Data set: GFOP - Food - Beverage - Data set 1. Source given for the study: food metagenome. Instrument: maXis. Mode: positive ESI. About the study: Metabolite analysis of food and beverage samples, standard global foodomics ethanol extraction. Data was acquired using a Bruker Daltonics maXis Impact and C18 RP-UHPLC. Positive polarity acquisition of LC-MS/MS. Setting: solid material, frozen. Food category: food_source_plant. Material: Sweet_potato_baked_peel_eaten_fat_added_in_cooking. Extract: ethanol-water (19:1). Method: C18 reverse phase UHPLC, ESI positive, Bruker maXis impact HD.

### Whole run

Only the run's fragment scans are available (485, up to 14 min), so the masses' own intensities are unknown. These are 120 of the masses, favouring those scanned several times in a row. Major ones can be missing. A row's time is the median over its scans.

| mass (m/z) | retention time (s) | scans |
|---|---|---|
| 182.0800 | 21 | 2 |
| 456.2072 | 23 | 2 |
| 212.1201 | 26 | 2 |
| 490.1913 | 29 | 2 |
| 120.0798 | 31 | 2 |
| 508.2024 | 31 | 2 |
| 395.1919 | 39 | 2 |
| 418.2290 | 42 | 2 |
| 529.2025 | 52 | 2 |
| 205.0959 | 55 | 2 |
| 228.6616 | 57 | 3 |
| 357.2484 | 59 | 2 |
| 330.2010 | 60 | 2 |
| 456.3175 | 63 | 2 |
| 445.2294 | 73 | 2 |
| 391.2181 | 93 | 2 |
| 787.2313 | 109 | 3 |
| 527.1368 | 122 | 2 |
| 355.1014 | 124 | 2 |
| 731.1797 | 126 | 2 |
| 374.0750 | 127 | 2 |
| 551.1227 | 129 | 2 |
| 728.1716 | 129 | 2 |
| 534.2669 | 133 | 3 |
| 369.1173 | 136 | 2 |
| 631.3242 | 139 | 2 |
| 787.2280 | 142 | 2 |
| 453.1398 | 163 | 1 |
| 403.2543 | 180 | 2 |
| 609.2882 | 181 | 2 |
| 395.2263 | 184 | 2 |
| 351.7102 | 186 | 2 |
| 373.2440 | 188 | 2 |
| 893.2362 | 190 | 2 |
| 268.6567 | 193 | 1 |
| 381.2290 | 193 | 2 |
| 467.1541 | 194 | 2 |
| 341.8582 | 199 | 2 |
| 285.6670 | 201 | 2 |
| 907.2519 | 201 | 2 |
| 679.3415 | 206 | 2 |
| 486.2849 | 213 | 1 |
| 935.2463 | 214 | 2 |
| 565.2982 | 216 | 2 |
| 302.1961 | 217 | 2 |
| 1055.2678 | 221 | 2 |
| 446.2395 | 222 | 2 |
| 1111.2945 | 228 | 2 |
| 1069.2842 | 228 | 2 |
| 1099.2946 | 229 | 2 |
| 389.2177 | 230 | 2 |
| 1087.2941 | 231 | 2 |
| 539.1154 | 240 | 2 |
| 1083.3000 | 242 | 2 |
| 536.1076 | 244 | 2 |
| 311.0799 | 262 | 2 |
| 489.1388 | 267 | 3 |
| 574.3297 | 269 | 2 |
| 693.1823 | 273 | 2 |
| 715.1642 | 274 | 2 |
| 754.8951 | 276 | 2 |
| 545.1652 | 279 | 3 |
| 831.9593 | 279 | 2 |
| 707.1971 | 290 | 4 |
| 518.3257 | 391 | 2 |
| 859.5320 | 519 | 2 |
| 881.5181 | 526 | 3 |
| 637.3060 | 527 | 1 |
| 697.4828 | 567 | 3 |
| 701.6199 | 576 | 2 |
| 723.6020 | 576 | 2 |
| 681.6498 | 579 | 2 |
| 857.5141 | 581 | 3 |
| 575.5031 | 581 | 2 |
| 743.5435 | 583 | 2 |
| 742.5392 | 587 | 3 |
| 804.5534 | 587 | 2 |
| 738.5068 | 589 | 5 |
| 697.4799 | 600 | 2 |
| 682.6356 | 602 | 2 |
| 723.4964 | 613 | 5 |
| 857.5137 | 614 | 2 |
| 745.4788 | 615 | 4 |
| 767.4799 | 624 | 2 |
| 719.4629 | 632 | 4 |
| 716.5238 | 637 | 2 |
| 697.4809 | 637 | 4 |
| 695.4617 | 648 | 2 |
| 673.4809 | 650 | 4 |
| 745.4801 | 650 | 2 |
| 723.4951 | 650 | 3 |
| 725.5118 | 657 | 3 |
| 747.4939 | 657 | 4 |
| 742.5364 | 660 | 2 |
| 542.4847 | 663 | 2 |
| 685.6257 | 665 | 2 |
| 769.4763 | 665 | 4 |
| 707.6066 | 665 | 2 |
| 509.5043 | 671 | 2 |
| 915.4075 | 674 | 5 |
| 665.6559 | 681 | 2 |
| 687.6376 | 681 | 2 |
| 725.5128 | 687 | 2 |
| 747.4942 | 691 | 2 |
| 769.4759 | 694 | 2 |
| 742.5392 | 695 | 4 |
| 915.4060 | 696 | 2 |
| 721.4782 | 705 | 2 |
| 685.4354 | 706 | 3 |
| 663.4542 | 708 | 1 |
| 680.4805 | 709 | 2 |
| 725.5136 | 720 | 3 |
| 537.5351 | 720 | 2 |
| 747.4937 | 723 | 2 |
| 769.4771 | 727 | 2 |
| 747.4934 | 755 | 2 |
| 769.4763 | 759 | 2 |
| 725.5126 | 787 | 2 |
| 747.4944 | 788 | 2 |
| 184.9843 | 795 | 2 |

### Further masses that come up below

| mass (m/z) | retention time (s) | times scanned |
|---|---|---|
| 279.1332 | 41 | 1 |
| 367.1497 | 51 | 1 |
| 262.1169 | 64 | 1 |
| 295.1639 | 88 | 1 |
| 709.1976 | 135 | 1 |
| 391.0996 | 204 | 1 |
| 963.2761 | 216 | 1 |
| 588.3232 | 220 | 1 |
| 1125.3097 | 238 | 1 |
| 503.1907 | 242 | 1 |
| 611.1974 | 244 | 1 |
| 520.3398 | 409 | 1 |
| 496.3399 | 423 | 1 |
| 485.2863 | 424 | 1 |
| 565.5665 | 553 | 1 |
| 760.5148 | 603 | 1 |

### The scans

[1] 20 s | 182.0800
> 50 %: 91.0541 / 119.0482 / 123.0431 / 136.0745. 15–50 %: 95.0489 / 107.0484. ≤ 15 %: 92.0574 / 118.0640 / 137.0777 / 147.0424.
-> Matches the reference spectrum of Tyrosine. Formula C9H11NO3, ion [M+H]+, structure NC(Cc1ccc(O)cc1)C(=O)O.
Peak assignments:
147.0424 = C9H7O2+ (loss of H2O + NH3)
136.0745 = C8H10NO+ tyrosine immonium
123.0431 = C7H7O2+ (loss of C2H5NO)
119.0482 = C8H7O+ (loss of CH5NO2)
118.0640 = C8H8N+ (loss of CH2O2 + H2O)
107.0484 = C7H7O+ hydroxybenzyl
95.0489 = C6H7O+ from *c1ccc(O)cc1
91.0541 = C7H7+ benzyl/tropylium

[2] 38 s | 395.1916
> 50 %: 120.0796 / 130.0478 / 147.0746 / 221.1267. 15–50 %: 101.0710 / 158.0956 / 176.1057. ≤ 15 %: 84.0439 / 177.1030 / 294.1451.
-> Tentatively Thr-Phe-Gln, CC(O)C(N)C(=O)NC(Cc1ccccc1)C(=O)NC(CCC(N)=O)C(=O)O or a related isomer (C18H26N4O6, [M+H]+). Likely class: Polypeptides.
Peak assignments:
221.1267 = C12H17N2O2+ (loss of C6H10N2O4)
176.1057 = C11H14NO+
158.0956 = C11H12N+
147.0746 = C5H11N2O3+
120.0796 = C8H10N+
101.0710 = C4H9N2O+
84.0439 = C4H6NO+

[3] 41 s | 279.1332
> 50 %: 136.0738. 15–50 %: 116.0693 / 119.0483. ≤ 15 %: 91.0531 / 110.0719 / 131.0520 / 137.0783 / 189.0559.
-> tyrosyl-proline, NC(Cc1ccc(O)cc1)C(=O)N1CCCC1C(=O)O or a close isomer (C14H18N2O4, [M+H]+).
Peak assignments:
136.0738 = C8H10NO+ (loss of C6H9NO3)
119.0483 = C8H7O+ (loss of C6H12N2O3)
116.0693 = C5H10NO2+ (loss of C9H9NO2)
91.0531 = C7H7+ (loss of C7H12N2O4)

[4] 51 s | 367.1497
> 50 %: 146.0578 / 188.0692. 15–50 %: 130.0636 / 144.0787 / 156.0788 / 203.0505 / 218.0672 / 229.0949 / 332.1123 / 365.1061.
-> Formula C17H22N2O7, ion [M+H]+. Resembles 1-beta-D-Glucopyranosyl-L-tryptophan (NC(Cc1cn(C2OC(CO)C(O)C(O)C2O)c2ccccc12)C(=O)O) but not peak for peak; possibly an isomer.
Peak assignments:
332.1123 = C17H18NO6+ (loss of H2O + NH3)
229.0949 = C13H13N2O2+ (loss of C4H10O5)
188.0692 = C11H10NO2+ (loss of C6H13NO5)
156.0788 = C11H10N+
146.0578 = C9H8NO+
144.0787 = C10H10N+
130.0636 = C9H8N+

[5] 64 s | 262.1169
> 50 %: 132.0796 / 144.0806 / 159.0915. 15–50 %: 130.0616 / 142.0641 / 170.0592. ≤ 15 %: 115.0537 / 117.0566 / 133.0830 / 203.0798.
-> [M+H]+ of C13H15N3O3; probably Trp-gly, NC(Cc1c[nH]c2ccccc12)C(=O)NCC(=O)O or a near isomer.
Peak assignments:
203.0798 = C11H11N2O2+ (loss of C2H5NO)
170.0592 = C11H8NO+ (loss of C2H8N2O2)
159.0915 = C10H11N2+ (loss of C3H5NO3)
144.0806 = C10H10N+ (loss of C3H6N2O3)
142.0641 = C10H8N+ (loss of C3H8N2O3)
132.0796 = C9H10N+ (loss of C4H6N2O3)
115.0537 = C9H7+ (loss of C4H9N3O3)

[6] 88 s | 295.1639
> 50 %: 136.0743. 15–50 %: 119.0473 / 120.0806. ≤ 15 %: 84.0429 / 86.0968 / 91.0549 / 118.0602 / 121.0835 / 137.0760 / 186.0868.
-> C15H22N2O4, [M+H]+: H-Tyr-Leu-OH or an isomer (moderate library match). c1cc(CC(N)C(=O)NC(CC(C)C)C(=O)O)ccc1O Ambiguous: H-Tyr-Ile-OH (CCC(C)C(NC(=O)C(N)Cc1ccc(O)cc1)C(=O)O) fits too.
Peak assignments:
136.0743 = C8H10NO+ (loss of C7H13NO3)
120.0806 = C8H10N+ (loss of C7H13NO4)
119.0473 = C8H7O+ (loss of C7H16N2O3)
91.0549 = C7H7+
86.0968 = C5H12N+
84.0429 = C4H6NO+

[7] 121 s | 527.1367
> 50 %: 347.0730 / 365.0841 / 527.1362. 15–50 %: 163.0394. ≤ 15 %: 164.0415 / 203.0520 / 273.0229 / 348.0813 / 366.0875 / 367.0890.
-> Tentatively O=C(C=Cc1ccc(O)c(O)c1)OC1C(OC2(CO)OC(CO)C(O)C2O)OC(CO)C(O)C1O or a related isomer (C21H28O14, [M+Na]+). Likely class: Cinnamic acids and derivatives.
Possible structures for C21H28O14 [M+Na]+ (probability):
O=C(C=Cc1ccc(O)c(O)c1)OC1C(OC2(CO)OC(CO)C(O)C2O)OC(CO)C(O)C1O (11%)
not listed (89%)
Peak assignments:
527.1362 = C21H28NaO14+ precursor
347.0730 = C15H16NaO8+ (loss of C6H12O6)
273.0229 = C10H9O9+

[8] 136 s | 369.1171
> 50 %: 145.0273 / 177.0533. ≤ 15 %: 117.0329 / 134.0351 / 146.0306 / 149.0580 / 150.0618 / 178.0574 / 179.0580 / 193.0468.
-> Neutral formula C17H20O9 ([M+H]+); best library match 4-Feruloylquinic acid, SMILES O=C(O)C1(O)CC(O)C(OC(=O)C=Cc2ccc(O)c(OC)c2)C(O)C1. The isomer 3-O-Feruloylquinic acid (COc1cc(C=CC(=O)OC2CC(O)(C(=O)O)CC(O)C2O)ccc1O) fits about as well.
Peak assignments:
177.0533 = C10H9O3+ (loss of C7H12O6)
149.0580 = C9H9O2+
145.0273 = C9H5O2+
117.0329 = C8H5O+

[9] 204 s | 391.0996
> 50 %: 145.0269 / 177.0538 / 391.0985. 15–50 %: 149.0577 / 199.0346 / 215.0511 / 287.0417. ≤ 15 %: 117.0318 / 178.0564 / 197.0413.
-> [M+Na]+ of C17H20O9. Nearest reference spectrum 3-O-Feruloylquinic acid, COc1cc(C=CC(=O)OC2CC(O)(C(=O)O)CC(O)C2O)ccc1O; the fit is partial, so an isomer is as likely. Alternative with the same formula: 4-Feruloylquinic acid (COc1cc(C=CC(=O)OC2C(O)CC(O)(C(=O)O)CC2O)ccc1O).
Peak assignments:
391.0985 = C17H20NaO9+ precursor
215.0511 = C7H12NaO6+ (loss of C10H8O3)
199.0346 = C10H8NaO3+ (loss of C7H12O6)
197.0413 = C7H10NaO5+ (loss of C10H10O4)
177.0538 = C10H9O3+
145.0269 = C9H5O2+
117.0318 = C8H5O+

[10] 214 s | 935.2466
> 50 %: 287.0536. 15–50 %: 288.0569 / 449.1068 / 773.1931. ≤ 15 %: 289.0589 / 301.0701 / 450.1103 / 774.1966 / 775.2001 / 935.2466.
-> Tentatively Cyanidin 3-(caffeoyl-sophoroside) 5-glucoside, O=C(C=Cc1ccc(O)c(O)c1)OCC1OC(OC2C(Oc3cc4c(OC5OC(CO)C(O)C(O)C5O)cc(O)cc4[o+]c3-c3ccc(O)c(O)c3)OC(CO)C(O)C2O)C(O)C(O)C1O or a related isomer (C42H47O24, [M]+).
Possible structures for C42H47O24 [M]+ (probability):
Cyanidin 3-(caffeoyl-sophoroside) 5-glucoside, O=C(C=Cc1ccc(O)c(O)c1)OCC1OC(OC2C(Oc3cc4c(OC5OC(CO)C(O)C(O)C5O)cc(O)cc4[o+]c3-c3ccc(O)c(O)c3)OC(CO)C(O)C2O)C(O)C(O)C1O (28%)
Cyanidin 3-(6''-caffeylsophoroside)-5-glucoside, O=C(C=Cc1ccc(O)c(O)c1)OCC1OC(Oc2cc3c(OC4OC(CO)C(O)C(O)C4O)cc(O)cc3[o+]c2-c2ccc(O)c(O)c2)C(OC2OC(CO)C(O)C(O)C2O)C(O)C1O (27%)
not listed (45%)
Peak assignments:
935.2466 = C42H47O24+ precursor
287.0536 = C15H11O6+

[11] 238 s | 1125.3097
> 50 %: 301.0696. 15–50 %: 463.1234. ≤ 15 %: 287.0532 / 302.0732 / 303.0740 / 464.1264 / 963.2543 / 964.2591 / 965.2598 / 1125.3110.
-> Tentatively COc1cc(C=CC(=O)OC2C(OC3C(Oc4cc5c(OC6OC(CO)C(O)C(O)C6O)cc(O)cc5[o+]c4-c4ccc(O)c(O)c4)OC(COC(=O)C=Cc4ccc(O)cc4)C(O)C3O)OC(CO)C(O)C2O)cc(OC)c1O or a related isomer (C53H57O27, [M]+). Likely class: Flavonoids.
Peak assignments:
1125.3110 = C53H57O27+ precursor
301.0696 = C16H13O6+
287.0532 = C15H11O6+

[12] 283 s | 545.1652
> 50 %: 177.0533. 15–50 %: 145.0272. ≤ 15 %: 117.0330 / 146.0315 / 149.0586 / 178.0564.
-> [M+H]+ of 4,5-Diferuloylquinic acid (C27H28O12); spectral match. COc1cc(C=CC(=O)OC2CC(O)(C(=O)O)CC(O)C2OC(=O)C=Cc2ccc(O)c(OC)c2)ccc1O.
Peak assignments:
177.0533 = C10H9O3+ feruloyl acylium
149.0586 = C9H9O2+ from *C=Cc1ccc(O)c(OC)c1
145.0272 = C9H5O2+
117.0330 = C8H5O+

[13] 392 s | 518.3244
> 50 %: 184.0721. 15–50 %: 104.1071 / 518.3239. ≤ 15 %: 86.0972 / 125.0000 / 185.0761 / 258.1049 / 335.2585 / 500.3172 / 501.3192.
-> Lipid: LPC 18:3 (C26H48NO7P, [M+H]+).
Peak assignments:
518.3239 = C26H49NO7P+ precursor
184.0721 = C5H15NO4P+
125.0000 = C2H6O4P+
104.1071 = C5H14NO+

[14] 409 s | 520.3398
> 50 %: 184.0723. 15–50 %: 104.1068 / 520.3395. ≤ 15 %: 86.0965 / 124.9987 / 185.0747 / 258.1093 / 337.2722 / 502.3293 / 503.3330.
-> Level 3: LPC 18:2 | C26H50NO7P | [M+H]+.
Peak assignments:
520.3395 = C26H51NO7P+ precursor
184.0723 = C5H15NO4P+
124.9987 = C2H6O4P+
104.1068 = C5H14NO+
86.0965 = C5H12N+

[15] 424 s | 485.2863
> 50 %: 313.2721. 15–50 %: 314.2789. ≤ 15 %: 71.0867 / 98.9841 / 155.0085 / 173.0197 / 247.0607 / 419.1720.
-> Lipid LPG 16:0 (C22H45O9P, [M+H]+); chains and positions are not fixed.
Peak assignments:
313.2721 = C19H37O3+ (loss of C3H9O6P)
173.0197 = C3H10O6P+
155.0085 = C3H8O5P+
98.9841 = H4O4P+

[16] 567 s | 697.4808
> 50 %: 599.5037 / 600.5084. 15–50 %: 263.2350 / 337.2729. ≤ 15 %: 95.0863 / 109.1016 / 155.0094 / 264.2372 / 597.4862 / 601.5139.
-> A weak lead: PA 36:4, C39H69O8P, [M+H]+.
Peak assignments:
599.5037 = C39H67O4+ (loss of H3PO4)
597.4862 = C39H65O4+
337.2729 = C21H37O3+
263.2350 = C18H31O+
155.0094 = C3H8O5P+
109.1016 = C8H13+

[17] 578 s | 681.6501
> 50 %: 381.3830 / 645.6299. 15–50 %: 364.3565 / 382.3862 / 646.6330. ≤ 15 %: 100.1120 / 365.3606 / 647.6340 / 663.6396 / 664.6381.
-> Tentatively CCCCCCC(O)CCCCCCCCCCC(=O)NCCCCCCNC(=O)CCCCCCCCCCC(O)CCCCCC or a related isomer (C42H84N2O4, [M+H]+). Likely class: Fatty Acyls.
Peak assignments:
663.6396 = C42H83N2O3+ (loss of H2O)
645.6299 = C42H81N2O2+ (loss of 2 H2O)
381.3830 = C24H49N2O+
364.3565 = C24H46NO+
100.1120 = C6H14N+

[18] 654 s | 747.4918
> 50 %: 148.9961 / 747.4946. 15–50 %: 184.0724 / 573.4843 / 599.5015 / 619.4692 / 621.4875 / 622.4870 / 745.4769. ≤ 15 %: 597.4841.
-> CCCCCC=CCC=CCCCCCCCC(=O)OCC(COP(=O)(O)OCC)OC(=O)CCCCCCCC=CCC=CCCCCC or a close isomer (C41H73O8P, [M+Na]+).
Possible structures for C41H73O8P [M+Na]+ (probability):
CCCCCC=CCC=CCCCCCCCC(=O)OCC(COP(=O)(O)OCC)OC(=O)CCCCCCCC=CCC=CCCCCC (21%)
CCCCCC=CCC=CCC=CCC=CCCCC(=O)OC(COC(=O)CCCCCCCCCCCCCCC)COP(=O)(O)OCC (9%)
CCCCC=CCC=CCCCCCCCC(=O)OCC(COP(=O)(O)OCC)OC(=O)CCCCCCCC=CCC=CCCCCCC (3%)
not listed (67%)
Peak assignments:
747.4946 = C41H73NaO8P+ precursor
148.9961 = C2H7NaO4P+

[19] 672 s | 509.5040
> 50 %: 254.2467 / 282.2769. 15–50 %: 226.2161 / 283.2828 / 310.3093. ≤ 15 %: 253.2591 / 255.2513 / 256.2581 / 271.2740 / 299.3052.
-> Tentatively N-[2-(tetradecanoylamino)ethyl]hexadecanamide, CCCCCCCCCCCCCCCC(=O)NCCNC(=O)CCCCCCCCCCCCC or a related isomer (C32H64N2O2, [M+H]+). Likely class: Fatty Acyls.
Peak assignments:
310.3093 = C20H40NO+ (loss of C12H25NO)
299.3052 = C18H39N2O+
282.2769 = C18H36NO+
271.2740 = C16H35N2O+
254.2467 = C16H32NO+
226.2161 = C14H28NO+

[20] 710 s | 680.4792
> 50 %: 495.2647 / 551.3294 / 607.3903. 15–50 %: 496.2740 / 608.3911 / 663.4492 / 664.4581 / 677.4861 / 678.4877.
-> [M+NH4]+ of C42H63O4P, probably Tris(2,4-di-tert-butylphenyl)phosphate, CC(C)(C)c1ccc(OP(=O)(Oc2ccc(C(C)(C)C)cc2C(C)(C)C)Oc2ccc(C(C)(C)C)cc2C(C)(C)C)c(C(C)(C)C)c1.
Possible structures for C42H63O4P [M+NH4]+ (probability):
Tris(2,4-di-tert-butylphenyl)phosphate, CC(C)(C)c1ccc(OP(=O)(Oc2ccc(C(C)(C)C)cc2C(C)(C)C)Oc2ccc(C(C)(C)C)cc2C(C)(C)C)c(C(C)(C)C)c1 (78%)
not listed (22%)
Peak assignments:
663.4492 = C42H64O4P+ (loss of NH3)
607.3903 = C38H56O4P+ (loss of C4H11N)
551.3294 = C34H48O4P+ (loss of C8H19N)
495.2647 = C30H40O4P+ (loss of C12H27N)

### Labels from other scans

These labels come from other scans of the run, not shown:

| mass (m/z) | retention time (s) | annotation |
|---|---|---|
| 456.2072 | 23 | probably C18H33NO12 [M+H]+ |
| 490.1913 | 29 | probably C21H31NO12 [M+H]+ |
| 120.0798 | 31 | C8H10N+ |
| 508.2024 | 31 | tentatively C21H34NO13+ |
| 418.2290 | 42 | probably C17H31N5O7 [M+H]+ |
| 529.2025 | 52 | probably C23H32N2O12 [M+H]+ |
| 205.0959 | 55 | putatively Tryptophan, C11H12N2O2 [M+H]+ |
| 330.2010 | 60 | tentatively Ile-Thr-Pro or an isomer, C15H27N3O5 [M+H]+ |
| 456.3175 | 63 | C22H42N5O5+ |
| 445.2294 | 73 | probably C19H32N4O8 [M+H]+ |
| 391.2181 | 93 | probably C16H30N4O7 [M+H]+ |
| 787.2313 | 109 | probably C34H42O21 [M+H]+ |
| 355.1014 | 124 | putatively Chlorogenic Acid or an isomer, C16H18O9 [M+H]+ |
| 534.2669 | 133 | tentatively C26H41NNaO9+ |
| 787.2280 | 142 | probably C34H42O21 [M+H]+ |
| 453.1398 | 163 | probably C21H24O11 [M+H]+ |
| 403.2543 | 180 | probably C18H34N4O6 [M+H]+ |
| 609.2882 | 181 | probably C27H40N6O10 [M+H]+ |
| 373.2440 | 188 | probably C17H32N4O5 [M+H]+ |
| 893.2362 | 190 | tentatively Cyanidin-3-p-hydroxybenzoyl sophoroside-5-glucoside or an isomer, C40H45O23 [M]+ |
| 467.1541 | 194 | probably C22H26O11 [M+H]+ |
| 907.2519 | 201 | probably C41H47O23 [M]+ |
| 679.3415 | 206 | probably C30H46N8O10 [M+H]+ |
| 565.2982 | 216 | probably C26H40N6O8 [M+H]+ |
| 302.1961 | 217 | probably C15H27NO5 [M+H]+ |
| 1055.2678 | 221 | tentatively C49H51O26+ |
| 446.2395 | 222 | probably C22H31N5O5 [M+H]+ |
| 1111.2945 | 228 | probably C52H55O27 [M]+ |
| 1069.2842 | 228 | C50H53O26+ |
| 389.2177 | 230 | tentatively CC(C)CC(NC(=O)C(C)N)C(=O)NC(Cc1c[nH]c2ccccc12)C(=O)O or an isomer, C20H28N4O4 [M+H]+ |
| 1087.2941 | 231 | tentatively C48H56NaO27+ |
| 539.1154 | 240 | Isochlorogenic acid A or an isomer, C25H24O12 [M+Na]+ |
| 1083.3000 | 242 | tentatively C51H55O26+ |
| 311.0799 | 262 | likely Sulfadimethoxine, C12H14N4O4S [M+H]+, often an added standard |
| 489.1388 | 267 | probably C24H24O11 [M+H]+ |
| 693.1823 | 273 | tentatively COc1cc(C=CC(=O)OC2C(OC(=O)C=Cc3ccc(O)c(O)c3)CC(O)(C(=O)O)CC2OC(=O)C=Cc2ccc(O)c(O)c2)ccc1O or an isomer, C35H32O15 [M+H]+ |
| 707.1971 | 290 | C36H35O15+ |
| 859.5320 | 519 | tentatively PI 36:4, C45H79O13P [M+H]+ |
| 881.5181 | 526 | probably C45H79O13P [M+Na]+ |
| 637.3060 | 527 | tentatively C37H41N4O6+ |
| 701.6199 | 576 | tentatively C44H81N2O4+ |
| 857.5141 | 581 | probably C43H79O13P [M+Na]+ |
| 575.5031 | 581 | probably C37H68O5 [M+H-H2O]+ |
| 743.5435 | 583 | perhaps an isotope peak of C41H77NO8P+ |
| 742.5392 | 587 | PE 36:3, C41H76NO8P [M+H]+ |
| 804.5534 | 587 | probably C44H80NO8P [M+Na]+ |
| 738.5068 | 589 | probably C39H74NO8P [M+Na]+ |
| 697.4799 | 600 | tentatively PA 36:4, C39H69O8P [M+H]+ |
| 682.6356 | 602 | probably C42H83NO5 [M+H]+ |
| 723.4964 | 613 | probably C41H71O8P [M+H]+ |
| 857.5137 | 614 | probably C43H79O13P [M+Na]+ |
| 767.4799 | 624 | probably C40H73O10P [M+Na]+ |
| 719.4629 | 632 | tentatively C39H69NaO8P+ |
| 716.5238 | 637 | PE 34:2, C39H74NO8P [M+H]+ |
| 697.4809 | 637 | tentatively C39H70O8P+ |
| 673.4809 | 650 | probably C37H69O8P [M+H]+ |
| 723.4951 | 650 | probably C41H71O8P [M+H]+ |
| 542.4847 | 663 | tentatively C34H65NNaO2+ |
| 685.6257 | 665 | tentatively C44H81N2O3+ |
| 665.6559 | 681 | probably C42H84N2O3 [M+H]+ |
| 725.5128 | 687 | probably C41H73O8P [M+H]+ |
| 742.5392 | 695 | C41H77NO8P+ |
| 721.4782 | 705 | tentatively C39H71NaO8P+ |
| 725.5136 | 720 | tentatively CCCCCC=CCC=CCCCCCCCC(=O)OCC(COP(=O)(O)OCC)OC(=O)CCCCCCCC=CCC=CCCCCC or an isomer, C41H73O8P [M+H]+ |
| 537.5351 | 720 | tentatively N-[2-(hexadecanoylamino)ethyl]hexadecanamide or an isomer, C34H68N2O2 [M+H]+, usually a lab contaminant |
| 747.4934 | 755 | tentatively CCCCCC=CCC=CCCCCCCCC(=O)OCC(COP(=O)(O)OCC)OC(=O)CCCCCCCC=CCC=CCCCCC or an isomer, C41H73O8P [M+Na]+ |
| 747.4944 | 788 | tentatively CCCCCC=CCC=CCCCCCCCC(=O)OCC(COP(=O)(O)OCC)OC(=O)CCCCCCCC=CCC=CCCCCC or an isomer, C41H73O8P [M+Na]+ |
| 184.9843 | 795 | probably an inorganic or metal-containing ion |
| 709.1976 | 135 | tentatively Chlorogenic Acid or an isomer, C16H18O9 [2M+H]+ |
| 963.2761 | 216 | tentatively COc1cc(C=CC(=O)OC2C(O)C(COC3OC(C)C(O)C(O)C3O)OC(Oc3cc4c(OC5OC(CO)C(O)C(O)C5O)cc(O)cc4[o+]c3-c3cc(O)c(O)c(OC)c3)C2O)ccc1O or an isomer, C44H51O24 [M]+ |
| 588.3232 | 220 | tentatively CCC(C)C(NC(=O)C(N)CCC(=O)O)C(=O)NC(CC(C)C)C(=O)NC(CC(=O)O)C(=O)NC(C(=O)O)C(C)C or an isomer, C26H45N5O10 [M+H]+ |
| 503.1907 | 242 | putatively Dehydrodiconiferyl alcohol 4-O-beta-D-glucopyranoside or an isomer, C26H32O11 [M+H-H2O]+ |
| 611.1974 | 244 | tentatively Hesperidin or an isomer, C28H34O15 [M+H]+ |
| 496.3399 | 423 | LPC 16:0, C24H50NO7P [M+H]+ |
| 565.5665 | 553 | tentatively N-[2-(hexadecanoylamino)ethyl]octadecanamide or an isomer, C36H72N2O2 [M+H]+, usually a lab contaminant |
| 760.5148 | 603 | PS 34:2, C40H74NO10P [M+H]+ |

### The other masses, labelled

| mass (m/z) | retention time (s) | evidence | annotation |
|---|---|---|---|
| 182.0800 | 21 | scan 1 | putatively Tyrosine, C9H11NO3 [M+H]+ |
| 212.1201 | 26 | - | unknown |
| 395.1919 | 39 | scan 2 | tentatively Thr-Phe-Gln or an isomer, C18H26N4O6 [M+H]+ |
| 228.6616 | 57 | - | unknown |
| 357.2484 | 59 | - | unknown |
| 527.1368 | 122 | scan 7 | tentatively O=C(C=Cc1ccc(O)c(O)c1)OC1C(OC2(CO)OC(CO)C(O)C2O)OC(CO)C(O)C1O or an isomer, C21H28O14 [M+Na]+ |
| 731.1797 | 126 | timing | probably [2M+Na]+ of the molecule that gives 355.1014 (putatively Chlorogenic Acid or an isomer) |
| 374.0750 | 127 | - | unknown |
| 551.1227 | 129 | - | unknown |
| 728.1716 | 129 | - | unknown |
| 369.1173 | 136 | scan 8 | putatively 4-Feruloylquinic acid or an isomer, C17H20O9 [M+H]+ |
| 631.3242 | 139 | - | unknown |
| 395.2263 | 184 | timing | probably [M+Na]+ of the molecule that gives 373.2440 (C17H32N4O5) |
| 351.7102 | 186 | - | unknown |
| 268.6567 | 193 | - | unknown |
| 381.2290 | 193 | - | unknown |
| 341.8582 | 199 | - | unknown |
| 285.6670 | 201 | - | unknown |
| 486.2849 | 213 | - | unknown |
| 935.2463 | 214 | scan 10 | tentatively Cyanidin 3-(caffeoyl-sophoroside) 5-glucoside or an isomer, C42H47O24 [M]+ |
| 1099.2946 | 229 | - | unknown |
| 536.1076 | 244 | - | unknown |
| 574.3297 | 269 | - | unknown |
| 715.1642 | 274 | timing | probably [M+Na]+ of the molecule that gives 693.1823 (C35H32O15) |
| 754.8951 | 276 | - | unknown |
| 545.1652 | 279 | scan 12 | putatively 4,5-Diferuloylquinic acid, C27H28O12 [M+H]+ |
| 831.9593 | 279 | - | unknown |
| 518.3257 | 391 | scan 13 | LPC 18:3, C26H48NO7P [M+H]+ |
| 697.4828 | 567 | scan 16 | tentatively PA 36:4, C39H69O8P [M+H]+ |
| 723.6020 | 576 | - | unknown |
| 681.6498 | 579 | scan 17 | tentatively CCCCCCC(O)CCCCCCCCCCC(=O)NCCCCCCNC(=O)CCCCCCCCCCC(O)CCCCCC or an isomer, C42H84N2O4 [M+H]+, usually a lab contaminant |
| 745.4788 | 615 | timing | probably [M+Na]+ of the molecule that gives 723.4964 (C41H71O8P) |
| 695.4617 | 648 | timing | probably [M+Na]+ of the molecule that gives 673.4809 (C37H69O8P) |
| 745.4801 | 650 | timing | probably [M+Na]+ of the molecule that gives 723.4951 (C41H71O8P) |
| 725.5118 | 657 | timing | probably [M+H]+ of the molecule that gives 747.4939 (C41H73O8P) |
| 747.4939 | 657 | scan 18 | CCCCCC=CCC=CCCCCCCCC(=O)OCC(COP(=O)(O)OCC)OC(=O)CCCCCCCC=CCC=CCCCCC or an isomer, C41H73O8P [M+Na]+ |
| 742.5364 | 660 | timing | probably [M+NH4]+ of the molecule that gives 747.4939 (C41H73O8P) |
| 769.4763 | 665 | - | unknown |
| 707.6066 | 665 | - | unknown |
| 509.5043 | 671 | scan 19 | tentatively N-[2-(tetradecanoylamino)ethyl]hexadecanamide or an isomer, C32H64N2O2 [M+H]+, usually a lab contaminant |
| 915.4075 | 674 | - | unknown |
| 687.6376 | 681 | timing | probably [M+Na]+ of the molecule that gives 665.6559 (C42H84N2O3) |
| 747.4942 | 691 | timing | probably [M+Na]+ of the molecule that gives 725.5128 (C41H73O8P) |
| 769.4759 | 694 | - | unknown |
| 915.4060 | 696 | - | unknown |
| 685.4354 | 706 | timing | probably [M+Na]+ of the molecule that gives 680.4805 (likely Tris(2,4-di-tert-butylphenyl)phosphate), usually a lab contaminant |
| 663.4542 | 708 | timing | probably [M+H]+ of the molecule that gives 680.4805 (likely Tris(2,4-di-tert-butylphenyl)phosphate), usually a lab contaminant |
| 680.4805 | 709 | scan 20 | likely Tris(2,4-di-tert-butylphenyl)phosphate, C42H63O4P [M+NH4]+, usually a lab contaminant |
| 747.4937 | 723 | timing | probably [M+Na]+ of the molecule that gives 725.5136 (C41H73O8P) |
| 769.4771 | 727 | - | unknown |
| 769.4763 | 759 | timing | probably [M+2Na-H]+ of the molecule that gives 747.4934 (C41H73O8P) |
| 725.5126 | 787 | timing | probably [M+H]+ of the molecule that gives 747.4944 (C41H73O8P) |
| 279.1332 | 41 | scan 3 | tyrosyl-proline or an isomer, C14H18N2O4 [M+H]+ |
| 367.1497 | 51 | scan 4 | tentatively 1-beta-D-Glucopyranosyl-L-tryptophan or an isomer, C17H22N2O7 [M+H]+ |
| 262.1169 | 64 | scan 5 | likely Trp-gly or an isomer, C13H15N3O3 [M+H]+ |
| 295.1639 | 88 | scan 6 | tentatively H-Tyr-Leu-OH or an isomer, C15H22N2O4 [M+H]+ |
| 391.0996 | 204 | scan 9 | tentatively 3-O-Feruloylquinic acid or an isomer, C17H20O9 [M+Na]+ |
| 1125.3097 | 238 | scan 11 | tentatively COc1cc(C=CC(=O)OC2C(OC3C(Oc4cc5c(OC6OC(CO)C(O)C(O)C6O)cc(O)cc5[o+]c4-c4ccc(O)c(O)c4)OC(COC(=O)C=Cc4ccc(O)cc4)C(O)C3O)OC(CO)C(O)C2O)cc(OC)c1O or an isomer, C53H57O27 [M]+ |
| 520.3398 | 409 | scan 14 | LPC 18:2, C26H50NO7P [M+H]+ |
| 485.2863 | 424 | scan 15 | LPG 16:0, C22H45O9P [M+H]+ |

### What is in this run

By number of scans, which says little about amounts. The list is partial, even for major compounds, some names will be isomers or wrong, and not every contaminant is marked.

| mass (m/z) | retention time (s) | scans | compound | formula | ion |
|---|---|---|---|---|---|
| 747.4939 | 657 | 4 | CCCCCC=CCC=CCCCCCCCC(=O)OCC(COP(=O)(O)OCC)OC(=O)CCCCCCCC=CCC=CCCCCC or an isomer | C41H73O8P | [M+Na]+ |
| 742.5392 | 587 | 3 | PE 36:3 | C41H76NO8P | [M+H]+ |
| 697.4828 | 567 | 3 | tentatively PA 36:4 | C39H69O8P | [M+H]+ |
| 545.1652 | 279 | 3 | putatively 4,5-Diferuloylquinic acid | C27H28O12 | [M+H]+ |
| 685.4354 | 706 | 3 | likely Tris(2,4-di-tert-butylphenyl)phosphate, usually a lab contaminant | C42H63O4P | probably [M+Na]+ |
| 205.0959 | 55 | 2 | putatively Tryptophan | C11H12N2O2 | [M+H]+ |
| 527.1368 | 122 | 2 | tentatively O=C(C=Cc1ccc(O)c(O)c1)OC1C(OC2(CO)OC(CO)C(O)C2O)OC(CO)C(O)C1O or an isomer | C21H28O14 | [M+Na]+ |
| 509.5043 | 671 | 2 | tentatively N-[2-(tetradecanoylamino)ethyl]hexadecanamide or an isomer, usually a lab contaminant | C32H64N2O2 | [M+H]+ |
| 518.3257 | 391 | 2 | LPC 18:3 | C26H48NO7P | [M+H]+ |
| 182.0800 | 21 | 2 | putatively Tyrosine | C9H11NO3 | [M+H]+ |
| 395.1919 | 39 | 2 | tentatively Thr-Phe-Gln or an isomer | C18H26N4O6 | [M+H]+ |
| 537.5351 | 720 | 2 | tentatively N-[2-(hexadecanoylamino)ethyl]hexadecanamide or an isomer, usually a lab contaminant | C34H68N2O2 | [M+H]+ |
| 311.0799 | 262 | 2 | likely Sulfadimethoxine, often an added standard | C12H14N4O4S | [M+H]+ |
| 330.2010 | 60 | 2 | tentatively Ile-Thr-Pro or an isomer | C15H27N3O5 | [M+H]+ |
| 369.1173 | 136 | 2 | putatively 4-Feruloylquinic acid or an isomer | C17H20O9 | [M+H]+ |
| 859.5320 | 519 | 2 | tentatively PI 36:4 | C45H79O13P | [M+H]+ |
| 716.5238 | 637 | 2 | PE 34:2 | C39H74NO8P | [M+H]+ |
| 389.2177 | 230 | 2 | tentatively CC(C)CC(NC(=O)C(C)N)C(=O)NC(Cc1c[nH]c2ccccc12)C(=O)O or an isomer | C20H28N4O4 | [M+H]+ |
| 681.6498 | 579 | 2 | tentatively CCCCCCC(O)CCCCCCCCCCC(=O)NCCCCCCNC(=O)CCCCCCCCCCC(O)CCCCCC or an isomer, usually a lab contaminant | C42H84N2O4 | [M+H]+ |
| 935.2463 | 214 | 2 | tentatively Cyanidin 3-(caffeoyl-sophoroside) 5-glucoside or an isomer | C42H47O24 | [M]+ |
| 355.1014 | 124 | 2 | putatively Chlorogenic Acid or an isomer | C16H18O9 | [M+H]+ |
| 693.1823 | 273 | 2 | tentatively COc1cc(C=CC(=O)OC2C(OC(=O)C=Cc3ccc(O)c(O)c3)CC(O)(C(=O)O)CC2OC(=O)C=Cc2ccc(O)c(O)c2)ccc1O or an isomer | C35H32O15 | [M+H]+ |
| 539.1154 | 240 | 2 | Isochlorogenic acid A or an isomer | C25H24O12 | [M+Na]+ |
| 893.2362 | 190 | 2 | tentatively Cyanidin-3-p-hydroxybenzoyl sophoroside-5-glucoside or an isomer | C40H45O23 | [M]+ |
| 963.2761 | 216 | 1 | tentatively COc1cc(C=CC(=O)OC2C(O)C(COC3OC(C)C(O)C(O)C3O)OC(Oc3cc4c(OC5OC(CO)C(O)C(O)C5O)cc(O)cc4[o+]c3-c3cc(O)c(O)c(OC)c3)C2O)ccc1O or an isomer | C44H51O24 | [M]+ |
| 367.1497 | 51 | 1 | tentatively 1-beta-D-Glucopyranosyl-L-tryptophan or an isomer | C17H22N2O7 | [M+H]+ |
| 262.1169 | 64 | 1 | likely Trp-gly or an isomer | C13H15N3O3 | [M+H]+ |
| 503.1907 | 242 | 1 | putatively Dehydrodiconiferyl alcohol 4-O-beta-D-glucopyranoside or an isomer | C26H32O11 | [M+H-H2O]+ |
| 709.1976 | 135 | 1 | tentatively Chlorogenic Acid or an isomer | C16H18O9 | [2M+H]+ |
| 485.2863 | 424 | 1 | LPG 16:0 | C22H45O9P | [M+H]+ |
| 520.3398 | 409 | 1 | LPC 18:2 | C26H50NO7P | [M+H]+ |
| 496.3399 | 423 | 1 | LPC 16:0 | C24H50NO7P | [M+H]+ |
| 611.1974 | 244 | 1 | tentatively Hesperidin or an isomer | C28H34O15 | [M+H]+ |
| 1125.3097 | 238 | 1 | tentatively COc1cc(C=CC(=O)OC2C(OC3C(Oc4cc5c(OC6OC(CO)C(O)C(O)C6O)cc(O)cc5[o+]c4-c4ccc(O)c(O)c4)OC(COC(=O)C=Cc4ccc(O)cc4)C(O)C3O)OC(CO)C(O)C2O)cc(OC)c1O or an isomer | C53H57O27 | [M]+ |
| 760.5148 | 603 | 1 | PS 34:2 | C40H74NO10P | [M+H]+ |
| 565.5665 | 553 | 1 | tentatively N-[2-(hexadecanoylamino)ethyl]octadecanamide or an isomer, usually a lab contaminant | C36H72N2O2 | [M+H]+ |
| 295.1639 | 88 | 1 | tentatively H-Tyr-Leu-OH or an isomer | C15H22N2O4 | [M+H]+ |
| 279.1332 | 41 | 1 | tyrosyl-proline or an isomer | C14H18N2O4 | [M+H]+ |
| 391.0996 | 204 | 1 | tentatively 3-O-Feruloylquinic acid or an isomer | C17H20O9 | [M+Na]+ |
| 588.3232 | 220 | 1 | tentatively CCC(C)C(NC(=O)C(N)CCC(=O)O)C(=O)NC(CC(C)C)C(=O)NC(CC(=O)O)C(=O)NC(C(=O)O)C(C)C or an isomer | C26H45N5O10 | [M+H]+ |